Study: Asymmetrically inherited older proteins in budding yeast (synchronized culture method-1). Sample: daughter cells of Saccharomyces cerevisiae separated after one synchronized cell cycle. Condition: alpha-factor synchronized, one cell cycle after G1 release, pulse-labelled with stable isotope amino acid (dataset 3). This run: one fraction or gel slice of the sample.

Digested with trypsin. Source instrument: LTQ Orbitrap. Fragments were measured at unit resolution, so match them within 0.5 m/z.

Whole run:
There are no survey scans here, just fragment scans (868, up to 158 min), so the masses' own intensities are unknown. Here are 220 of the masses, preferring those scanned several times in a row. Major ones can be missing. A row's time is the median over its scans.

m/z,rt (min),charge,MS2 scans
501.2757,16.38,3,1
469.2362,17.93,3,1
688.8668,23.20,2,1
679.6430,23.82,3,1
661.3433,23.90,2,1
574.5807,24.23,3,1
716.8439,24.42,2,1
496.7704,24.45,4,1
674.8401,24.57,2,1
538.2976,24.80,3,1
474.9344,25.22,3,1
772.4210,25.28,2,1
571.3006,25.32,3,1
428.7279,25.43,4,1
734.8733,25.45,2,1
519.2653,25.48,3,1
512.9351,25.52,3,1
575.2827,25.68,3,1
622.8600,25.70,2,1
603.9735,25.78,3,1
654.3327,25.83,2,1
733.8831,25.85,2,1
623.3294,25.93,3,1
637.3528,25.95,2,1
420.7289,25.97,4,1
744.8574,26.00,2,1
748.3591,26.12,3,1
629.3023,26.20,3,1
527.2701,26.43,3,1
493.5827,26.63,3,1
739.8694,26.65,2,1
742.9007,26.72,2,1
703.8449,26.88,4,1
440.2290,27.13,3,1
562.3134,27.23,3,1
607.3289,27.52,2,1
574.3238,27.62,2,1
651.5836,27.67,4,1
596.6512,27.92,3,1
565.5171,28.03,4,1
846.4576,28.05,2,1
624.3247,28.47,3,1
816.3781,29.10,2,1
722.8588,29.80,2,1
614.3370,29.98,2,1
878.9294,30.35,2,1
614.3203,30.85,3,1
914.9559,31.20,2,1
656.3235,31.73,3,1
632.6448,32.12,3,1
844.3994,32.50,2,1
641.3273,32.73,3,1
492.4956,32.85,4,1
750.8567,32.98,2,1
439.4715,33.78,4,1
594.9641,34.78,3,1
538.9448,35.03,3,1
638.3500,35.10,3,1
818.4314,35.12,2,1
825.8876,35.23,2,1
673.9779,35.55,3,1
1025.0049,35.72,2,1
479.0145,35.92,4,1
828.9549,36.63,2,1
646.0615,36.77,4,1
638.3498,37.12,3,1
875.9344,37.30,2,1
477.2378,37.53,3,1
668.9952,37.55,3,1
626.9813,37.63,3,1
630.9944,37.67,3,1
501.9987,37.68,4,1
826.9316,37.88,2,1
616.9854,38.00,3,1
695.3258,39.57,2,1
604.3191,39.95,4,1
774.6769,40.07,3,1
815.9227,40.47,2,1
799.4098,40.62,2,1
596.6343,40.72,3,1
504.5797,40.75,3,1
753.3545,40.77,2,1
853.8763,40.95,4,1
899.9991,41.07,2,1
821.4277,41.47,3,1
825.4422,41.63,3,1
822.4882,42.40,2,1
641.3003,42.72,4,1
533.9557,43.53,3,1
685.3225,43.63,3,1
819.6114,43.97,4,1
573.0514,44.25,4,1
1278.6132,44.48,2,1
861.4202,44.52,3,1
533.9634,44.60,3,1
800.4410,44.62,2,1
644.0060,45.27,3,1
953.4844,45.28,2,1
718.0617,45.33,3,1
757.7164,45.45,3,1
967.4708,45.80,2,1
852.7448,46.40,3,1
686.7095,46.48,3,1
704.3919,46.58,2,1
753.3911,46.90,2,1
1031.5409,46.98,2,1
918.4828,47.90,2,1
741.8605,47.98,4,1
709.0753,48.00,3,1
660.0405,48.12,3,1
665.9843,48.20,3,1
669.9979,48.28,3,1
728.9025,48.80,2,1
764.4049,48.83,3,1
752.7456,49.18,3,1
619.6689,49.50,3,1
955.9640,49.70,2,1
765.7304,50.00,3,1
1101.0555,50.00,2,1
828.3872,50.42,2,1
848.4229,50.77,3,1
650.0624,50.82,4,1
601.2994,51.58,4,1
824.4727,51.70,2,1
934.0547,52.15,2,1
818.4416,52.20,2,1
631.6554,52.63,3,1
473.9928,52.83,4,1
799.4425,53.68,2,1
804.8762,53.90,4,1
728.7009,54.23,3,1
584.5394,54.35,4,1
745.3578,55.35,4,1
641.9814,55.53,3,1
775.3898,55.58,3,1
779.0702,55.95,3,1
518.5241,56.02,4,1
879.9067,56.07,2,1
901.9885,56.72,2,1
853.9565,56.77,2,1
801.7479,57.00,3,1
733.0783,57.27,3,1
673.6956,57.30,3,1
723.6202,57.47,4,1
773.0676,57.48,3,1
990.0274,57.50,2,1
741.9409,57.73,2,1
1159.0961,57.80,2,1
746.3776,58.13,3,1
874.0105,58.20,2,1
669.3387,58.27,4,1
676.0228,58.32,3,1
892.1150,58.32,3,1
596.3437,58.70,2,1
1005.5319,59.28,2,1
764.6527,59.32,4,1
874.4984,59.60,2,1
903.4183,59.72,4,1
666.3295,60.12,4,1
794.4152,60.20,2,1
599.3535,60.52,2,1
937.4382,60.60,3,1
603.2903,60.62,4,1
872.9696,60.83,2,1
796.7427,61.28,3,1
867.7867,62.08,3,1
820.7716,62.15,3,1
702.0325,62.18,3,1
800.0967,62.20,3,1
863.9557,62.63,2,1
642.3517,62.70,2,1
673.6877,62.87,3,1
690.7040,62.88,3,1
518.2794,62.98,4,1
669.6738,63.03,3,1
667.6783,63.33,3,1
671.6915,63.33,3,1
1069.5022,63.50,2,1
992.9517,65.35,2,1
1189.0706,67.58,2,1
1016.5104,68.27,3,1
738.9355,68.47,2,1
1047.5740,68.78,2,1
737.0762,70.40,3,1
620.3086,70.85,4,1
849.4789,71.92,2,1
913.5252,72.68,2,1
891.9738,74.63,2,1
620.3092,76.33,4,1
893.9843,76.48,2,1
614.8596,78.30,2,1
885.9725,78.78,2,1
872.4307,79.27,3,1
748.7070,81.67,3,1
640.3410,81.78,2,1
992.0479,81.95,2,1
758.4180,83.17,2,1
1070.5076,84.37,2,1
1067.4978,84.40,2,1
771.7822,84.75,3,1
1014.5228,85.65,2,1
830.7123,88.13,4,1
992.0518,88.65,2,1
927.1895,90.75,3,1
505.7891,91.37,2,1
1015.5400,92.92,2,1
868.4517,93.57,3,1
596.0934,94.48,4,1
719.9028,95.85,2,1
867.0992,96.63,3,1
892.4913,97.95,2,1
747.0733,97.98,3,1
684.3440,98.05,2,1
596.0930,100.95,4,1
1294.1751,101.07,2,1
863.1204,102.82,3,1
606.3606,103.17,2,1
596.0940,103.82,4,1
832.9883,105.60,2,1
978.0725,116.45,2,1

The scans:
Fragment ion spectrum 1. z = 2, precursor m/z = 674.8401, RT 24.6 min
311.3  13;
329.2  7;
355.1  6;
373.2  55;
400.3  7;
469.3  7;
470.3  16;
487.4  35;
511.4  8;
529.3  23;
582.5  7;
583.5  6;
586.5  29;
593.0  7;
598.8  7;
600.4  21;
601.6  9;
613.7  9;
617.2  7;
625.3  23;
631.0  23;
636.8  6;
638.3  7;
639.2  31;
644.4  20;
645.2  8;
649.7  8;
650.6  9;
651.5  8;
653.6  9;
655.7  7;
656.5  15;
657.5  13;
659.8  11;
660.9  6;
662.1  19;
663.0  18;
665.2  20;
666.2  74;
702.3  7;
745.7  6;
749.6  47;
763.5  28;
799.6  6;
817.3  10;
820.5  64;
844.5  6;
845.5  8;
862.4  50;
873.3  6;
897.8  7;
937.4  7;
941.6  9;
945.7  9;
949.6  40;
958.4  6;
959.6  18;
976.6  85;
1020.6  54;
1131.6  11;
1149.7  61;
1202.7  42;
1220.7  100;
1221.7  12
Call: KAEAEAYVNPEK 99%
Source protein: Heat shock protein STI1 (STI1, P15705)
Ion assignments: 311.3 [b(3)-H2O], 329.2 [b(3)], 373.2 [y(3)], 400.3 [b(4)], 469.3 [y(4)-H2O], 470.3 [y(4)-NH3], 487.4 [y(4)], 511.4 [b(5)-H2O], 529.3 [b(5)], 582.5 [b(6)-H2O], 586.5 [y(5)], 600.4 [b(6)], 601.6 [b(6) M+1], 666.2 [p-H2O²⁺], 749.6 [y(6)], 763.5 [b(7)], 820.5 [y(7)], 844.5 [b(8)-H2O], 845.5 [b(8)-NH3], 862.4 [b(8)], 949.6 [y(8)], 958.4 [b(9)-H2O], 959.6 [b(9)-NH3], 976.6 [b(9)], 1020.6 [y(9)], 1131.6 [y(10)-H2O], 1149.7 [y(10)], 1202.7 [b(11)], 1220.7 [y(11)], 1221.7 [y(11) M+1]

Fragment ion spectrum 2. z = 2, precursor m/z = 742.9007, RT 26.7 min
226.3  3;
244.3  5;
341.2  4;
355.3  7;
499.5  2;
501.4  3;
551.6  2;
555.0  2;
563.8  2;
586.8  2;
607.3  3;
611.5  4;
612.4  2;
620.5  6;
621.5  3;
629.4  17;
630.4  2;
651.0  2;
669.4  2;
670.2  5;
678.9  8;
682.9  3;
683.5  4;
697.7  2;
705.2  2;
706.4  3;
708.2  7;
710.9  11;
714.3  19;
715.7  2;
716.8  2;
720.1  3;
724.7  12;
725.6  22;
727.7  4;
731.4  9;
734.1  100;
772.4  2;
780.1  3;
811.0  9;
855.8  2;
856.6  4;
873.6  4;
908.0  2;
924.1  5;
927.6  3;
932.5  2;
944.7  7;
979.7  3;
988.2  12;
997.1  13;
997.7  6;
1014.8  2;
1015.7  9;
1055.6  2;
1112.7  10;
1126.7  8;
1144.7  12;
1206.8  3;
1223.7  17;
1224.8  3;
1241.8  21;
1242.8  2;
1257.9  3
Call: NLIEAAEDKKEPK 99%
Source protein: eIF-2-alpha kinase activator GCN1 (GCN1, P33892)
Ion assignments: 226.3 [y(2)-H2O], 244.3 [y(2)], 341.2 [b(3)], 355.3 [y(3)-H2O], 501.4 [y(4)], 611.5 [y(5)-H2O], 629.4 [y(5) or y(11)²⁺], 734.1 [p-H2O²⁺], 873.6 [y(7)], 927.6 [y(8)-NH3], 944.7 [y(8)], 997.7 [y(9)-H2O], 1015.7 [y(9)], 1112.7 [b(10)], 1126.7 [y(10)-H2O], 1144.7 [y(10)], 1223.7 [b(11)-H2O], 1241.8 [b(11)], 1242.8 [b(11) M+1], 1257.9 [y(11)]

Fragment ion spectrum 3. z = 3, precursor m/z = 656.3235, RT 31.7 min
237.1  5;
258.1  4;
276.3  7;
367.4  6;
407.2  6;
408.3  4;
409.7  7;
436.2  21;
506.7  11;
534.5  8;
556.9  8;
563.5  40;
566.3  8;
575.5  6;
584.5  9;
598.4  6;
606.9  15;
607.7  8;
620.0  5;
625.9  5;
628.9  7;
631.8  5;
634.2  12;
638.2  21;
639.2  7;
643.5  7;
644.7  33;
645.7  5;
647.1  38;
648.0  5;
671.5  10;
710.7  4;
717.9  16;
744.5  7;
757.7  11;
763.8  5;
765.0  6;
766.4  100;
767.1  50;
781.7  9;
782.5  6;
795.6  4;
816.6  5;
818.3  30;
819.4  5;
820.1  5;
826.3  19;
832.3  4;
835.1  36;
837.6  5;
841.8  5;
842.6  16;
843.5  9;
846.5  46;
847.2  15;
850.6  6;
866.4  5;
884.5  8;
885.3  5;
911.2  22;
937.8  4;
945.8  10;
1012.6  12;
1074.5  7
Call: AQVHPPPDSTLFHEEEK[+6.0201] 99%
Source protein: Tricalbin-3 (TCB3, Q03640)
Ion assignments: 436.2 [b(4)], 506.7 [b(10)-H2O²⁺], 563.5 [y(9)²⁺], 717.9 [y(12)²⁺], 766.4 [y(13)²⁺], 835.1 [y(14)²⁺], 842.6 [b(8)], 884.5 [y(15)²⁺]

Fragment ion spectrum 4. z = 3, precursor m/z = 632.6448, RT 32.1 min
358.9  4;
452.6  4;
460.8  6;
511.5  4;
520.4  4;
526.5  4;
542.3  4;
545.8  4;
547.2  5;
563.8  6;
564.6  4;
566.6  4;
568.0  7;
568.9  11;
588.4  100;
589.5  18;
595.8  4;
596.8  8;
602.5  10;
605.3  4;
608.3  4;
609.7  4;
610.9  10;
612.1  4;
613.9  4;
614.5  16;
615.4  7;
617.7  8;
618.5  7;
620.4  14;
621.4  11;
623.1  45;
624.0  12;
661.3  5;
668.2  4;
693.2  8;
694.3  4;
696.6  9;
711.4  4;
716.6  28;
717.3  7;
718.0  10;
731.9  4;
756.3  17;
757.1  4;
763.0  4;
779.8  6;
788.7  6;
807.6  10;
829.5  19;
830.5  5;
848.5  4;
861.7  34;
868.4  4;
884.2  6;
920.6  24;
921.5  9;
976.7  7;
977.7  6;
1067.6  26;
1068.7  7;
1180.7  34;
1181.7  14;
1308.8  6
Call: YRDEENIFIKPSNDR 99%
Source protein: Actin-related protein 2/3 complex subunit 2 (ARC35, P53731)
Ion assignments: 460.8 [b(7)²⁺], 588.4 [y(5)], 589.5 [y(5) M+1], 602.5 [y(10)²⁺], 693.2 [b(5)], 694.3 [b(5) M+1], 716.6 [y(6)], 807.6 [b(6)], 829.5 [y(7)], 830.5 [y(7) M+1], 861.7 [b(14)²⁺], 920.6 [b(7)], 921.5 [b(7) M+1], 976.7 [y(8)], 977.7 [y(8) M+1], 1067.6 [b(8)], 1068.7 [b(8) M+1], 1180.7 [b(9)], 1181.7 [b(9) M+1], 1308.8 [b(10)]

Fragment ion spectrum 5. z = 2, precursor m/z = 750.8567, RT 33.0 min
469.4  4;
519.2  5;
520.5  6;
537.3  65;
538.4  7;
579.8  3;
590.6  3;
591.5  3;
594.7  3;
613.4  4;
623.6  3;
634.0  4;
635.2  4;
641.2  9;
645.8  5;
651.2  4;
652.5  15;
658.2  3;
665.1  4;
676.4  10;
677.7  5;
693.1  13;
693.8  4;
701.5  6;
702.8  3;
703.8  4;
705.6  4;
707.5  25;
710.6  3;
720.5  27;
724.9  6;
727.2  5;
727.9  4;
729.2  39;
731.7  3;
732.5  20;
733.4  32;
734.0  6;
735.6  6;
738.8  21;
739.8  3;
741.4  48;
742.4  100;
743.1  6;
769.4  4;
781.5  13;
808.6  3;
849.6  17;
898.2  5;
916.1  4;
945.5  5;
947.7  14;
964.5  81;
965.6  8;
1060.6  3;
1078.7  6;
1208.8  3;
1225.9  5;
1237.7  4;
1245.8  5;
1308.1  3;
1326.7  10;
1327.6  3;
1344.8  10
Call: RVTSFEEDNFTR 99%
Source protein: U3 small nucleolar ribonucleoprotein protein LCP5 (LCP5, P40079)
Ion assignments: 537.3 [y(4)], 538.4 [y(4) M+1], 652.5 [y(5)], 720.5 [b(6)], 741.4 [p-H2O²⁺], 781.5 [y(6)], 849.6 [b(7)], 947.7 [b(8)-NH3], 964.5 [b(8)], 965.6 [b(8) M+1], 1060.6 [b(9)-H2O], 1078.7 [b(9)], 1326.7 [b(11)], 1327.6 [b(11) M+1], 1344.8 [y(11)]

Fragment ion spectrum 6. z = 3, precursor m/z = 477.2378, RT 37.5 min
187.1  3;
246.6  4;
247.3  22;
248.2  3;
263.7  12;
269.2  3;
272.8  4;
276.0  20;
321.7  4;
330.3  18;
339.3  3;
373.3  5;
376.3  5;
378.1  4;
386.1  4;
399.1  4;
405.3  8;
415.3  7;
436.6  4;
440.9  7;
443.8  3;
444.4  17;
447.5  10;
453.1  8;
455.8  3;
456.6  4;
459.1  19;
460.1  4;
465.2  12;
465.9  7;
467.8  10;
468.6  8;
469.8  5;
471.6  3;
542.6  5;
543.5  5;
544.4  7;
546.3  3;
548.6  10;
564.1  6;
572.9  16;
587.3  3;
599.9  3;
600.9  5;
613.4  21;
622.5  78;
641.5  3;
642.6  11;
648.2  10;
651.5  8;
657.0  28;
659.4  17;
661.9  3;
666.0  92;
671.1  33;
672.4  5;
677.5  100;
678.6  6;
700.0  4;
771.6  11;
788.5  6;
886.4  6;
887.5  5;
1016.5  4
Call: VSVKEVEDEMHK 99%
Source protein: Tubulin beta chain (TUB2, P02557)
Ion assignments: 330.3 [y(5)²⁺], 415.3 [y(3)], 544.4 [y(4)], 572.9 [y(9)²⁺], 613.4 [y(10)-H2O²⁺], 622.5 [y(10)²⁺], 642.6 [b(6) or b(11)²⁺], 657.0 [y(11)-H2O²⁺], 659.4 [y(5)], 666.0 [y(11)²⁺], 771.6 [b(7)], 788.5 [y(6)], 1016.5 [y(8)]

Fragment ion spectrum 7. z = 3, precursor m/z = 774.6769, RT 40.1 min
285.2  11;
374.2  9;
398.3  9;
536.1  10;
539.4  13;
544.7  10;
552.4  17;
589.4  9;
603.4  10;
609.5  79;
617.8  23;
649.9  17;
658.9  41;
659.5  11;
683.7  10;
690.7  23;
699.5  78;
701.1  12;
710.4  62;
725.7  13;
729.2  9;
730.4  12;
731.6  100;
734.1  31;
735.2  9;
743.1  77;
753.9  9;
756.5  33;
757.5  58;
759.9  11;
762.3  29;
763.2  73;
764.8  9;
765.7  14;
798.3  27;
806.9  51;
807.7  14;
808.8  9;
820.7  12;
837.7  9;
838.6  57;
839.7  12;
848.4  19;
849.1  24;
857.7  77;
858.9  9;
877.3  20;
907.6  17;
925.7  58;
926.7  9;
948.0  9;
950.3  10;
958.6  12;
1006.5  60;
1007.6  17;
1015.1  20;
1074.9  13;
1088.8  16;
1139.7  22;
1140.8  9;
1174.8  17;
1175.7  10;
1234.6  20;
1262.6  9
Call: AGYNYHGNEPMYSGATGEELR[+6.0201] 99%
Source protein: DNA-directed RNA polymerase I subunit RPA135 (RPA135, P22138)
Ion assignments: 552.4 [y(4) or b(10)²⁺], 609.5 [y(5)], 617.8 [b(11)²⁺], 658.9 [y(12)²⁺], 699.5 [b(12)²⁺], 710.4 [y(6)], 734.1 [b(13)-H2O²⁺], 743.1 [b(13)²⁺], 806.9 [b(15)²⁺], 838.6 [y(8)], 839.7 [y(8) M+1], 857.7 [b(16)²⁺], 907.6 [y(9)-H2O], 925.7 [y(9)], 926.7 [y(9) M+1], 1006.5 [b(9)], 1007.6 [b(9) M+1], 1015.1 [b(19)²⁺], 1088.8 [y(10) or y(19)-H2O²⁺], 1234.6 [b(11)]

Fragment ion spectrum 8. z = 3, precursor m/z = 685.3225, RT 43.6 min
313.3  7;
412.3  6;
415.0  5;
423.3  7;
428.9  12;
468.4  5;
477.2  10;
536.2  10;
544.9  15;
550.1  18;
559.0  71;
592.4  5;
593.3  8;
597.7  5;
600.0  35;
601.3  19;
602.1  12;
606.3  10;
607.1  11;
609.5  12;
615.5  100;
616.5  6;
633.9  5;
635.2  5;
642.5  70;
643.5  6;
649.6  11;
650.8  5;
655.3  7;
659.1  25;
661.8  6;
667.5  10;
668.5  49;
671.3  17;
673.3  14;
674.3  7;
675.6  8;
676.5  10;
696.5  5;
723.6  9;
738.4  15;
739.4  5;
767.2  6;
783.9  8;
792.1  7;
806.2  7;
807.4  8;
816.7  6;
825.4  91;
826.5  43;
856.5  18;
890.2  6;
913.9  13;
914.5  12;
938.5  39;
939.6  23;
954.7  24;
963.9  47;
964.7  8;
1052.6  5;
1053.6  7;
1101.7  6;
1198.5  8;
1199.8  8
Call: KVTDHDC[+57.0215]PYISESVFEK 99%
Source protein: tRNA (guanosine(18)-2'-O)-methyltransferase (TRM3, Q07527)
Ion assignments: 423.3 [y(3)], 428.9 [b(7)²⁺], 477.2 [b(8)²⁺], 544.9 [b(14)³⁺], 559.0 [b(9)²⁺], 592.4 [y(5)-NH3], 600.0 [y(10)²⁺], 606.3 [b(10)-H2O²⁺], 609.5 [y(5)], 615.5 [b(10)²⁺], 659.1 [b(11)²⁺], 696.5 [b(6)], 723.6 [b(12)²⁺], 738.4 [y(6)], 739.4 [y(6) M+1], 806.2 [y(13)²⁺], 807.4 [y(7)-H2O or b(14)-H2O²⁺], 816.7 [b(14)²⁺], 825.4 [y(7)], 826.5 [y(7) M+1], 856.5 [b(7)], 890.2 [b(15)²⁺], 913.9 [y(15)²⁺], 938.5 [y(8)], 939.6 [y(8) M+1], 954.7 [b(16)²⁺ or y(16)-H2O²⁺], 963.9 [y(16)²⁺], 1101.7 [y(9)], 1198.5 [y(10)]

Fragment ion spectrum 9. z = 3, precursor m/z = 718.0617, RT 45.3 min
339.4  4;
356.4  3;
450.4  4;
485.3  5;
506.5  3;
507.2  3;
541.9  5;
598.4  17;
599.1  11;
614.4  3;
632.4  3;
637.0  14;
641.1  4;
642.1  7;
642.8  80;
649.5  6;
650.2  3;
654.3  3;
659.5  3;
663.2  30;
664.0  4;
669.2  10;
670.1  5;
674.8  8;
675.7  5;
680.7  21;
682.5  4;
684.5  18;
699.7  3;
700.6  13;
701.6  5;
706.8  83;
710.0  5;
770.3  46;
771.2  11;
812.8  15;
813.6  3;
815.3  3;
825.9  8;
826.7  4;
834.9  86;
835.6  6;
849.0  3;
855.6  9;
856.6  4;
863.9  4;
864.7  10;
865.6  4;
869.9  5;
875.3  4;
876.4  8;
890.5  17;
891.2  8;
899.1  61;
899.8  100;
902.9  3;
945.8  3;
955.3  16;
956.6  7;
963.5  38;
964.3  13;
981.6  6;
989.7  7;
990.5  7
Call: LNKEETIELARPVLQQDR 99%
Source protein: Clathrin heavy chain (CHC1, P22137)
Ion assignments: 485.3 [b(4)], 541.9 [y(9)²⁺], 598.4 [y(10)²⁺], 614.4 [b(5)], 642.8 [y(16)³⁺], 649.5 [b(11)²⁺], 659.5 [y(5)], 663.2 [y(11)²⁺], 680.7 [y(17)³⁺], 770.3 [y(13)²⁺], 834.9 [y(14)²⁺], 855.6 [y(7)], 856.6 [y(7) M+1], 899.1 [y(15)²⁺], 963.5 [y(16)²⁺], 989.7 [b(17)²⁺]

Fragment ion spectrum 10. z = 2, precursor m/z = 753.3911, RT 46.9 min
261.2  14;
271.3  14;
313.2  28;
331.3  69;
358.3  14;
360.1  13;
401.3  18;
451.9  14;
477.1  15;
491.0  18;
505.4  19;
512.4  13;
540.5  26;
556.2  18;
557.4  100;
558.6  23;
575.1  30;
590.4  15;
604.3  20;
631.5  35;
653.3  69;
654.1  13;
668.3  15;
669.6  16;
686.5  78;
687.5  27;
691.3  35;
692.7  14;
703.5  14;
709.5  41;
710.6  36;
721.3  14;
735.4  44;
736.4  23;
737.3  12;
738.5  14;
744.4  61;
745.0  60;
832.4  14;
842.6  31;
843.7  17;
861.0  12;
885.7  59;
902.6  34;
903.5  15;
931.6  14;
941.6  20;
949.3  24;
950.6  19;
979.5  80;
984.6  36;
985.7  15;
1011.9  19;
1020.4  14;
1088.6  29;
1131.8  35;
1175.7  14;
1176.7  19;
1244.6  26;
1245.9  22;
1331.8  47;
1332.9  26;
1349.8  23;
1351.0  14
Call: MIIFVSEEPERR 99%
Source protein: Polyphosphatidylinositol phosphatase INP53 (INP53, Q12271)
Ion assignments: 313.2 [y(2)-H2O], 331.3 [y(2)], 358.3 [b(3)], 451.9 [y(7)²⁺], 505.4 [b(4)], 557.4 [y(4)], 558.6 [y(4) M+1], 575.1 [y(9)²⁺], 604.3 [b(5)], 631.5 [y(10)²⁺], 686.5 [y(5)], 687.5 [y(5) M+1], 691.3 [b(6)], 744.4 [p-H2O²⁺], 902.6 [y(7)], 903.5 [y(7) M+1], 931.6 [b(8)-H2O], 1175.7 [b(10)], 1331.8 [b(11)], 1332.9 [b(11) M+1]

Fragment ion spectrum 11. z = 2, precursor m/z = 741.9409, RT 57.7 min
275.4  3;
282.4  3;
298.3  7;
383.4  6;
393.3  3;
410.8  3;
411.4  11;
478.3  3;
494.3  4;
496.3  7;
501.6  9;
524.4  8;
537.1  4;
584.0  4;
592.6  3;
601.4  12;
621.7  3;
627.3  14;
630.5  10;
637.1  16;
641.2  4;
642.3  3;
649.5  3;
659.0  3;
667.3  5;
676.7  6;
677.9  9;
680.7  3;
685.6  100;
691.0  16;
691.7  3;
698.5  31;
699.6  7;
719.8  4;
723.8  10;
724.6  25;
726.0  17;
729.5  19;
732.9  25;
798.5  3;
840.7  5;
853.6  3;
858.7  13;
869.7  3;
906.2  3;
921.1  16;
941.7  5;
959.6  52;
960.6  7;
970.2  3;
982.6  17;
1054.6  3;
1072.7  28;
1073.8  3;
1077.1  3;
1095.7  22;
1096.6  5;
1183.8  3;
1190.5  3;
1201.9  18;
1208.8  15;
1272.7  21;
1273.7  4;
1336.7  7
Call: LPAEITEVELLKK 99%
Source protein: C-1-tetrahydrofolate synthase, mitochondrial (MIS1, P09440)
Ion assignments: 275.4 [y(2)], 383.4 [a(4)], 393.3 [b(4)-H2O], 411.4 [b(4)], 496.3 [a(5)], 501.6 [y(4)], 524.4 [b(5)], 537.1 [y(9)²⁺], 601.4 [y(10)²⁺], 630.5 [y(5)], 637.1 [y(11)²⁺], 685.6 [y(12)²⁺], 729.5 [y(6)], 732.9 [p-H2O²⁺], 853.6 [b(8)], 858.7 [y(7)], 941.7 [y(8)-H2O], 959.6 [y(8)], 960.6 [y(8) M+1], 982.6 [b(9)], 1072.7 [y(9)], 1073.8 [y(9) M+1], 1095.7 [b(10)], 1096.6 [b(10) M+1], 1183.8 [y(10)-H2O], 1201.9 [y(10)], 1208.8 [b(11)], 1272.7 [y(11)], 1273.7 [y(11) M+1], 1336.7 [b(12)]

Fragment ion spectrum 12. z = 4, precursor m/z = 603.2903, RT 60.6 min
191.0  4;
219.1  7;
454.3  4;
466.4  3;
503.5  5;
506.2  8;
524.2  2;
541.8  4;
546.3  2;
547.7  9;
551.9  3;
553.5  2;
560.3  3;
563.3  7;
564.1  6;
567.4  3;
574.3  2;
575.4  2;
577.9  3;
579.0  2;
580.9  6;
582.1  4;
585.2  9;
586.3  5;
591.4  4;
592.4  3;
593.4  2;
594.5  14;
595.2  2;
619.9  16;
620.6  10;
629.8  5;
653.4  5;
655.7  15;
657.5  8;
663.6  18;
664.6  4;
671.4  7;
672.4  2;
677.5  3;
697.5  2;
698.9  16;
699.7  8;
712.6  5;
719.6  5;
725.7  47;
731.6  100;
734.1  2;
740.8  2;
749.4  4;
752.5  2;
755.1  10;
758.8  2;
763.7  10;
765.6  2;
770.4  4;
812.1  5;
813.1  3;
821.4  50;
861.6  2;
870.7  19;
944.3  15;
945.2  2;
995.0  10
Call: FAGFTFVDESAIDEHVNNNRK 99%
Source protein: Serine/threonine-protein kinase SCH9 (SCH9, P11792)
Ion assignments: 191.0 [a(2)], 219.1 [b(2)], 524.2 [b(5)], 547.7 [y(14)³⁺], 619.9 [y(10)²⁺], 653.4 [b(6)-H2O], 655.7 [y(11)²⁺], 657.5 [y(17)-H2O³⁺], 663.6 [y(17)³⁺], 671.4 [b(6)], 672.4 [b(6) M+1], 698.9 [y(12)²⁺], 725.7 [y(19)-H2O³⁺ or y(19)-NH3³⁺], 731.6 [y(19)³⁺], 755.1 [y(20)³⁺ or y(13)-NH3²⁺], 763.7 [y(13)²⁺], 770.4 [b(7)], 821.4 [y(14)²⁺], 870.7 [y(15)²⁺], 944.3 [y(16)²⁺]

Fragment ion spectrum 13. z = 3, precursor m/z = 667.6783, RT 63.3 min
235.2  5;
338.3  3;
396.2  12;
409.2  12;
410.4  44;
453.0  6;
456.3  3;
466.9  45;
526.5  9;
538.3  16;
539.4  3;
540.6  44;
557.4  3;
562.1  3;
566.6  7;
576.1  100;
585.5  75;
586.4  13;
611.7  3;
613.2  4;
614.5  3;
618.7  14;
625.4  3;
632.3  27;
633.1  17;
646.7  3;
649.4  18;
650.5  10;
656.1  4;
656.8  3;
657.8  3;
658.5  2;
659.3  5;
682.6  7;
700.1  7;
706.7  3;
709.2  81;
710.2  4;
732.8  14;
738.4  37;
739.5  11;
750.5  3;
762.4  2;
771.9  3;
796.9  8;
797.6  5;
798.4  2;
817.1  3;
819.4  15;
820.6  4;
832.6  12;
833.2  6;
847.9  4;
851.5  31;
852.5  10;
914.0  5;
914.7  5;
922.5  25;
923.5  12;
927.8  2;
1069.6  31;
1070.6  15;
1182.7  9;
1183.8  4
Call: RGELEPHLFAIAEEAYR 99%
Source protein: Myosin-2 (MYO2, P19524)
Ion assignments: 338.3 [y(2)], 409.2 [y(3)], 410.4 [b(7)²⁺], 456.3 [b(4)], 466.9 [b(8)²⁺], 526.5 [y(9)-H2O²⁺], 538.3 [y(4)], 539.4 [y(4) M+1], 540.6 [b(9)²⁺], 576.1 [b(10)²⁺], 585.5 [b(5)], 586.4 [b(5) M+1], 632.3 [b(11)²⁺], 649.4 [y(5)-H2O], 650.5 [y(5)-H2O M+1], 682.6 [b(6)], 709.2 [y(12)²⁺], 732.8 [b(13)²⁺], 738.4 [y(6)], 739.5 [y(6) M+1], 796.9 [b(14)²⁺], 819.4 [b(7)], 832.6 [b(15)²⁺], 851.5 [y(7)], 852.5 [y(7) M+1], 922.5 [y(8)], 923.5 [y(8) M+1], 1069.6 [y(9)], 1070.6 [y(9) M+1], 1182.7 [y(10)], 1183.8 [y(10) M+1]

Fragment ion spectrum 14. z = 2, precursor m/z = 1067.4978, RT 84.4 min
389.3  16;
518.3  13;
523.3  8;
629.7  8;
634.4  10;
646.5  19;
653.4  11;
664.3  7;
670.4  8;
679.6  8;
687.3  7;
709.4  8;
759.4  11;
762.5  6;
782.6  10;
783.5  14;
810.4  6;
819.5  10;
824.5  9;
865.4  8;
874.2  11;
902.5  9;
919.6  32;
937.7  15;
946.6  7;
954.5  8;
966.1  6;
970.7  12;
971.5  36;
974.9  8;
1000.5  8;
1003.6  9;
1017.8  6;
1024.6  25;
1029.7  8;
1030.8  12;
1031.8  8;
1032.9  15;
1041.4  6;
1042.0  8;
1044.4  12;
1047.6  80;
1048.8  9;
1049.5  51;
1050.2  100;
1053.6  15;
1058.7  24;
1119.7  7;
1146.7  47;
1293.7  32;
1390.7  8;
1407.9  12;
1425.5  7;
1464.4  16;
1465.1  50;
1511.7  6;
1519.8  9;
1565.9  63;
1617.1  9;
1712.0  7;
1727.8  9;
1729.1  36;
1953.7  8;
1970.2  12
Call: QNYYTGNFVQC[+57.0215]LQEIEK 99%
Source protein: Coatomer subunit epsilon (SEC28, P40509)
Ion assignments: 389.3 [y(3) or b(3)-NH3], 518.3 [y(4)], 646.5 [y(5)], 653.4 [b(5)-NH3], 670.4 [b(5)], 709.4 [b(6)-H2O], 759.4 [y(6)], 783.5 [y(13)²⁺], 824.5 [b(7)-NH3], 865.4 [y(14)²⁺], 902.5 [y(7)-NH3], 919.6 [y(7)], 937.7 [y(15)-H2O²⁺], 946.6 [y(15)²⁺], 971.5 [b(8)-NH3], 1003.6 [y(16)²⁺], 1029.7 [y(8)-H2O], 1047.6 [y(8)], 1048.8 [y(8) M+1], 1058.7 [p-H2O²⁺], 1146.7 [y(9)], 1293.7 [y(10)], 1390.7 [y(11)-NH3], 1407.9 [y(11)], 1465.1 [y(12)], 1565.9 [y(13)], 1617.1 [b(13)], 1712.0 [y(14)-NH3], 1727.8 [b(14)-H2O], 1729.1 [y(14)], 1970.2 [b(16)-H2O]

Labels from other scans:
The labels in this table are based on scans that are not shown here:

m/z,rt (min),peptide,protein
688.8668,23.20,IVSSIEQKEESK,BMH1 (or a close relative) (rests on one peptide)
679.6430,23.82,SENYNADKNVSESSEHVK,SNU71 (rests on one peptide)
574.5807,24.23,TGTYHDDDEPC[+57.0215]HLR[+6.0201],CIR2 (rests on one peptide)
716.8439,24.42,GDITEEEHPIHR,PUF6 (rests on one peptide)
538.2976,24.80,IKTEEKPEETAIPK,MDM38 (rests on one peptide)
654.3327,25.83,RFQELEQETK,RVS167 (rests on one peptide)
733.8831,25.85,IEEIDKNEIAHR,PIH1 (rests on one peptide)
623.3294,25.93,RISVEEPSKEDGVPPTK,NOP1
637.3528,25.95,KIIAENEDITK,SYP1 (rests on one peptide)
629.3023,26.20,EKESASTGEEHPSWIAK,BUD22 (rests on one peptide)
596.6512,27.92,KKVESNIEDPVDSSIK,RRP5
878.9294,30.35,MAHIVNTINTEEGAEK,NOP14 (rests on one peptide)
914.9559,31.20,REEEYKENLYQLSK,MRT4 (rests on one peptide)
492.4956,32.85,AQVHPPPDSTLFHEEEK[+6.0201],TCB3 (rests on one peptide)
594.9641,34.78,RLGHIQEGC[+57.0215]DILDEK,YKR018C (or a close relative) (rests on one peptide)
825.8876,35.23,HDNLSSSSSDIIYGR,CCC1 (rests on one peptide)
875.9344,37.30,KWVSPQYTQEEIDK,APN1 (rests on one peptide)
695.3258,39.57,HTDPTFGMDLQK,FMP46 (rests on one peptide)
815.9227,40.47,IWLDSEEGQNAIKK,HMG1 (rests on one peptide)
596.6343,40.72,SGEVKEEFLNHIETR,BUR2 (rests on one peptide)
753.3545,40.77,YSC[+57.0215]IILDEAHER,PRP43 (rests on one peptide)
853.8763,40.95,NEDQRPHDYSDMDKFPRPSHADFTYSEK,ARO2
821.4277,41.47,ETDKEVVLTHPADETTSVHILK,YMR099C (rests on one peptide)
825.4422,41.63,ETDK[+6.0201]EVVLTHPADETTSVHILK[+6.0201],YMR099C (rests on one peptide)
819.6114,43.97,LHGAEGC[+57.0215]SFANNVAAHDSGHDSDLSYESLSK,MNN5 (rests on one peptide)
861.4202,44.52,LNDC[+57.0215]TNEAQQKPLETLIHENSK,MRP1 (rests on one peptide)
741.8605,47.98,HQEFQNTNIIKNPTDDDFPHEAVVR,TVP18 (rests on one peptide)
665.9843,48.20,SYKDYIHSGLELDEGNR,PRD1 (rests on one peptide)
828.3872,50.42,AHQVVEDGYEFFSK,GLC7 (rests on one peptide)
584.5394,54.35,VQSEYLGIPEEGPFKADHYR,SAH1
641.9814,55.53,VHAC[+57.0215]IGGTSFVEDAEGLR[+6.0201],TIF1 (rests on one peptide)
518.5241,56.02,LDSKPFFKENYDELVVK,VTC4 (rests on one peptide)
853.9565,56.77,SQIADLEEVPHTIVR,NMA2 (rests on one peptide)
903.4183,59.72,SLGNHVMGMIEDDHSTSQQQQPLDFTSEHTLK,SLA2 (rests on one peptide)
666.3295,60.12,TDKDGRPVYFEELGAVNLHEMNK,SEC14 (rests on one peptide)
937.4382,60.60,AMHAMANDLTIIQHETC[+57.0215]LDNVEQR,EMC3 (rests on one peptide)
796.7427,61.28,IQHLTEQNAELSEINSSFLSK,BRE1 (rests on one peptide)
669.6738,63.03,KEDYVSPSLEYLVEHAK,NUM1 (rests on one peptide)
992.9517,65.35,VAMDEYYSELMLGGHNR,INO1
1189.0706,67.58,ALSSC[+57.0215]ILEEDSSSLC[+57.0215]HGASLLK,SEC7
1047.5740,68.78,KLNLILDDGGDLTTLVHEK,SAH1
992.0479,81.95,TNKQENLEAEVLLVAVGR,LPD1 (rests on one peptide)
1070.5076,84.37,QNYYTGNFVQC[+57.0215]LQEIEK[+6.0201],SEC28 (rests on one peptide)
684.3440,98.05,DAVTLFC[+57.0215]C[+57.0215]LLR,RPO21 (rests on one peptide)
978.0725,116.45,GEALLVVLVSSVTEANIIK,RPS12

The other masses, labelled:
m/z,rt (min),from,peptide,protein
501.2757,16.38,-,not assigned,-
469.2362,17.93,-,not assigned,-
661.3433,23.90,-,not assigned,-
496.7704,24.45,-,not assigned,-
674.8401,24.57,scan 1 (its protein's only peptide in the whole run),KAEAEAYVNPEK,STI1 (rests on one peptide)
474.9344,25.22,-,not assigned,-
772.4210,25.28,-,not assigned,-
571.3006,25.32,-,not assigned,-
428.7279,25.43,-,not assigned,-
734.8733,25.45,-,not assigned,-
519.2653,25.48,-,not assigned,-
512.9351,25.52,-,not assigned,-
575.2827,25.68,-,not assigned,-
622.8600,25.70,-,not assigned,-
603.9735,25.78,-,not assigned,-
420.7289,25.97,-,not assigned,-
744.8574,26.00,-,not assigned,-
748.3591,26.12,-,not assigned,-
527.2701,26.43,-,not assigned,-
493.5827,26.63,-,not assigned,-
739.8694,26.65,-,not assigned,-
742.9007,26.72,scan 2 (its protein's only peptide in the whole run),NLIEAAEDKKEPK,GCN1 (rests on one peptide)
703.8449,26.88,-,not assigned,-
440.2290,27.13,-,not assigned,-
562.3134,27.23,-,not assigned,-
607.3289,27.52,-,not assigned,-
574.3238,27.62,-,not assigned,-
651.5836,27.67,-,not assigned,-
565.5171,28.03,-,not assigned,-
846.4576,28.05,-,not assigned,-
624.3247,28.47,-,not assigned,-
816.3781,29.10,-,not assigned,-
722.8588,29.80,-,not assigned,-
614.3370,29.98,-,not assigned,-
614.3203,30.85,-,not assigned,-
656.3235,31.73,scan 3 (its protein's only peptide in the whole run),AQVHPPPDSTLFHEEEK[+6.0201],TCB3 (rests on one peptide)
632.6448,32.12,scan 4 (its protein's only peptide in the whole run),YRDEENIFIKPSNDR,ARC35 (rests on one peptide)
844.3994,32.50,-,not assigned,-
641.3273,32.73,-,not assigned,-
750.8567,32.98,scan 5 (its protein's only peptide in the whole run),RVTSFEEDNFTR,LCP5 (rests on one peptide)
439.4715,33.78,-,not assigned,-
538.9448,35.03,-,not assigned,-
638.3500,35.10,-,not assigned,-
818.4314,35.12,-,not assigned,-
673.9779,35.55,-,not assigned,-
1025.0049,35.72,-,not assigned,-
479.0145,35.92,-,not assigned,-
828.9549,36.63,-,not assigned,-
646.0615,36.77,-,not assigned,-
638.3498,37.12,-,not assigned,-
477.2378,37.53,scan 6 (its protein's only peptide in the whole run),VSVKEVEDEMHK,TUB2 (rests on one peptide)
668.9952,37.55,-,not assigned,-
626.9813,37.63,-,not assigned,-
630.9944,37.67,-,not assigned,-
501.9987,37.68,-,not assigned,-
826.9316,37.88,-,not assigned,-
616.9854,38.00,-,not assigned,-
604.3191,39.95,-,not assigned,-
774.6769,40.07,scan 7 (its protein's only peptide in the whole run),AGYNYHGNEPMYSGATGEELR[+6.0201],RPA135 (rests on one peptide)
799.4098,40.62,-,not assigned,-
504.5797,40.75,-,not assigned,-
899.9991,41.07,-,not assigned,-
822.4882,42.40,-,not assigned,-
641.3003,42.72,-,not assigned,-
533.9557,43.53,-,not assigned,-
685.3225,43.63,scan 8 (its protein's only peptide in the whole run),KVTDHDC[+57.0215]PYISESVFEK,TRM3 (rests on one peptide)
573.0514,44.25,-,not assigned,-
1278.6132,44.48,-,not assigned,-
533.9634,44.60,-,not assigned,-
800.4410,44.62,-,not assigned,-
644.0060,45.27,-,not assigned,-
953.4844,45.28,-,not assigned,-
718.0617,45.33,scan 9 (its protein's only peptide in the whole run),LNKEETIELARPVLQQDR,CHC1 (rests on one peptide)
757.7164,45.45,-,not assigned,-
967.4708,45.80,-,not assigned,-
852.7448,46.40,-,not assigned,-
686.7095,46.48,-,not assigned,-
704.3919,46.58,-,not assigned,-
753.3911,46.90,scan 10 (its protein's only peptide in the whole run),MIIFVSEEPERR,INP53 (rests on one peptide)
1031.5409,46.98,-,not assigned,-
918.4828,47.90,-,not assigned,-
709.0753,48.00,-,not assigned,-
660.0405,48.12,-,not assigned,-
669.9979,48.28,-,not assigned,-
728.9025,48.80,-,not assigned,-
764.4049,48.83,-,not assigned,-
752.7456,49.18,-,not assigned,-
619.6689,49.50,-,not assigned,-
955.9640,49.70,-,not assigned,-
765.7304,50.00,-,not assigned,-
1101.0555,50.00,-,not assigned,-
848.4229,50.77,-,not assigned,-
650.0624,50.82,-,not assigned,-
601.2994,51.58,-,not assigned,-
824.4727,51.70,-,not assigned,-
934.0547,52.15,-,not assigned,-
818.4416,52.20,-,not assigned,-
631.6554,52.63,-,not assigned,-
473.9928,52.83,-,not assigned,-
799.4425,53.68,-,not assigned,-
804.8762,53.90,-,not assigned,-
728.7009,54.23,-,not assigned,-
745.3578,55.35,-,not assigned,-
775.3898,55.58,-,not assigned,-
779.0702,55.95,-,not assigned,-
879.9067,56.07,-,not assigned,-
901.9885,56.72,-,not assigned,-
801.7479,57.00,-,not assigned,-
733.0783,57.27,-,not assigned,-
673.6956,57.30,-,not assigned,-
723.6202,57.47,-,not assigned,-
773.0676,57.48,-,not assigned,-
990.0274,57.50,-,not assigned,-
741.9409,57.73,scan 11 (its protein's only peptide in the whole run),LPAEITEVELLKK,MIS1 (rests on one peptide)
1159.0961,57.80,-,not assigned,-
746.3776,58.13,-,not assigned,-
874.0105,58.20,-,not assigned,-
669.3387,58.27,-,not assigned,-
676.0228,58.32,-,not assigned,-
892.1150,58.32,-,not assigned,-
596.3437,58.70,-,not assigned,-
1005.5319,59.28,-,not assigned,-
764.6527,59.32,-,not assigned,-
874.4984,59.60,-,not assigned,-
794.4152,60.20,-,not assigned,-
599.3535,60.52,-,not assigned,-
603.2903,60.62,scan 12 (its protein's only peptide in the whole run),FAGFTFVDESAIDEHVNNNRK,SCH9 (rests on one peptide)
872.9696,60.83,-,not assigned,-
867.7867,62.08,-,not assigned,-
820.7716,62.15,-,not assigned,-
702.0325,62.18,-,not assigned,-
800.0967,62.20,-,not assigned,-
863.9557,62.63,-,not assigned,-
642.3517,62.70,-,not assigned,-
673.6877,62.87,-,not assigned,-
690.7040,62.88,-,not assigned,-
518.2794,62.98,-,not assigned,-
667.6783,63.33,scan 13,RGELEPHLFAIAEEAYR,MYO2
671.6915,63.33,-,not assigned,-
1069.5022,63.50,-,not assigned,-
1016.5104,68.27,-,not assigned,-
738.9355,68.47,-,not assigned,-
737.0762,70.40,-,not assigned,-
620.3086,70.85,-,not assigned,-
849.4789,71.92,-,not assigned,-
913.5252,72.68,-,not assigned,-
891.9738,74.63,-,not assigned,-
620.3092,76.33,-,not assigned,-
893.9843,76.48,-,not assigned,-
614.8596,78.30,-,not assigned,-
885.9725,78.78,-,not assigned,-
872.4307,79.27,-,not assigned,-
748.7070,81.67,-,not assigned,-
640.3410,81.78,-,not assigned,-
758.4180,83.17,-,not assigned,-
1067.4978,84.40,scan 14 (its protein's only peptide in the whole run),QNYYTGNFVQC[+57.0215]LQEIEK,SEC28 (rests on one peptide)
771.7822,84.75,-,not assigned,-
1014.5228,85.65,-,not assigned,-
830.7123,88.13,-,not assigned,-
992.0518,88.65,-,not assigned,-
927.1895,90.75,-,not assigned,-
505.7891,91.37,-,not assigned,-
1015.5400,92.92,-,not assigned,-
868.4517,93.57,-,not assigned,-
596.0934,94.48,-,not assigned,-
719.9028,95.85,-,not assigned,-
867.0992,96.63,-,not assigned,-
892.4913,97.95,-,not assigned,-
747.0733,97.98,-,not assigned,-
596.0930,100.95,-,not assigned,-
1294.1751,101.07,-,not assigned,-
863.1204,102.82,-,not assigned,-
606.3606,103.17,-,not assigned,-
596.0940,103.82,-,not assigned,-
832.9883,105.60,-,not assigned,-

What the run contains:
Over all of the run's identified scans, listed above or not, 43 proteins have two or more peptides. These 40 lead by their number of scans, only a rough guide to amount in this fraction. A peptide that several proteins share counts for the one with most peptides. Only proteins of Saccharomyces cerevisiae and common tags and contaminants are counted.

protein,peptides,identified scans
"Elongation factor 1-alpha (TEF1, P02994)",3,59
"Glyceraldehyde-3-phosphate dehydrogenase 3 (TDH3, P00359)",4,54
"Phosphoglycerate kinase (PGK1, P00560)",3,25
"Fatty acid synthase subunit alpha (FAS2, P19097)",7,13
"Elongation factor 3A (YEF3, P16521)",4,9
"Alcohol dehydrogenase 1 (ADH1, P00330)",2,9
"Adenosylhomocysteinase (SAH1, P39954)",4,8
"Small ribosomal subunit protein uS8A (RPS22A, P0C0W1) (or a close relative)",2,6
"Small ribosomal subunit protein eS1B (RPS1B, P23248) (or a close relative)",3,4
"Pyruvate decarboxylase isozyme 1 (PDC1, P06169)",3,4
"Isocitrate dehydrogenase [NADP], mitochondrial (IDP1, P21954)",2,4
"Heat shock protein homolog SSE1 (SSE1, P32589)",2,4
"Hexokinase-1 (HXK1, P04806)",2,4
"Elongation factor 2 (EFT1, P32324)",3,3
"Small ribosomal subunit protein eS12 (RPS12, P48589)",2,3
"LOG family protein YJL055W (YJL055W, P47044)",2,3
"rRNA biogenesis protein RRP5 (RRP5, Q05022)",2,3
"Coronin-like protein (CRN1, Q06440)",2,3
"5-methyltetrahydropteroyltriglutamate--homocysteine methyltransferase (MET6, P05694)",2,3
"Alanine--tRNA ligase, mitochondrial (ALA1, P40825)",2,3
"Ribosome-associated molecular chaperone SSB1 (SSB1, P11484) (or a close relative)",2,3
"Keratin, type I cytoskeletal 9 (KRT9, P35527, Homo sapiens), a common contaminant",2,3
"Heat shock protein 60, mitochondrial (HSP60, P19882)",2,2
"N-terminal acetyltransferase A complex subunit NAT1 (NAT1, P12945)",2,2
"Damage-control phosphatase YMR027W (YMR027W, Q04371)",2,2
"Chorismate synthase ARO2 (ARO2, P28777)",2,2
"5'-3' exoribonuclease 1 (XRN1, P22147)",2,2
"Imidazole glycerol phosphate synthase hisHF (HIS7, P33734)",2,2
"Fimbrin (SAC6, P32599)",2,2
"DNA-directed RNA polymerase II subunit RPB3 (RPB3, P16370)",2,2
"Protein transport protein SEC23 (SEC23, P15303)",2,2
"Inositol-3-phosphate synthase (INO1, P11986)",2,2
"Myosin-2 (MYO2, P19524)",2,2
"Peptidyl-prolyl cis-trans isomerase CPR6 (CPR6, P53691)",2,2
"rRNA 2'-O-methyltransferase fibrillarin (NOP1, P15646)",2,2
"Valine--tRNA ligase, mitochondrial (VAS1, P07806)",2,2
"Hydroxymethylglutaryl-CoA synthase (ERG13, P54839)",2,2
"Glucose-6-phosphate isomerase (PGI1, P12709)",2,2
"[NU+] prion formation protein 1 (NEW1, Q08972)",2,2
"Mitochondrial outer membrane protein OM45 (OM45, P16547)",2,2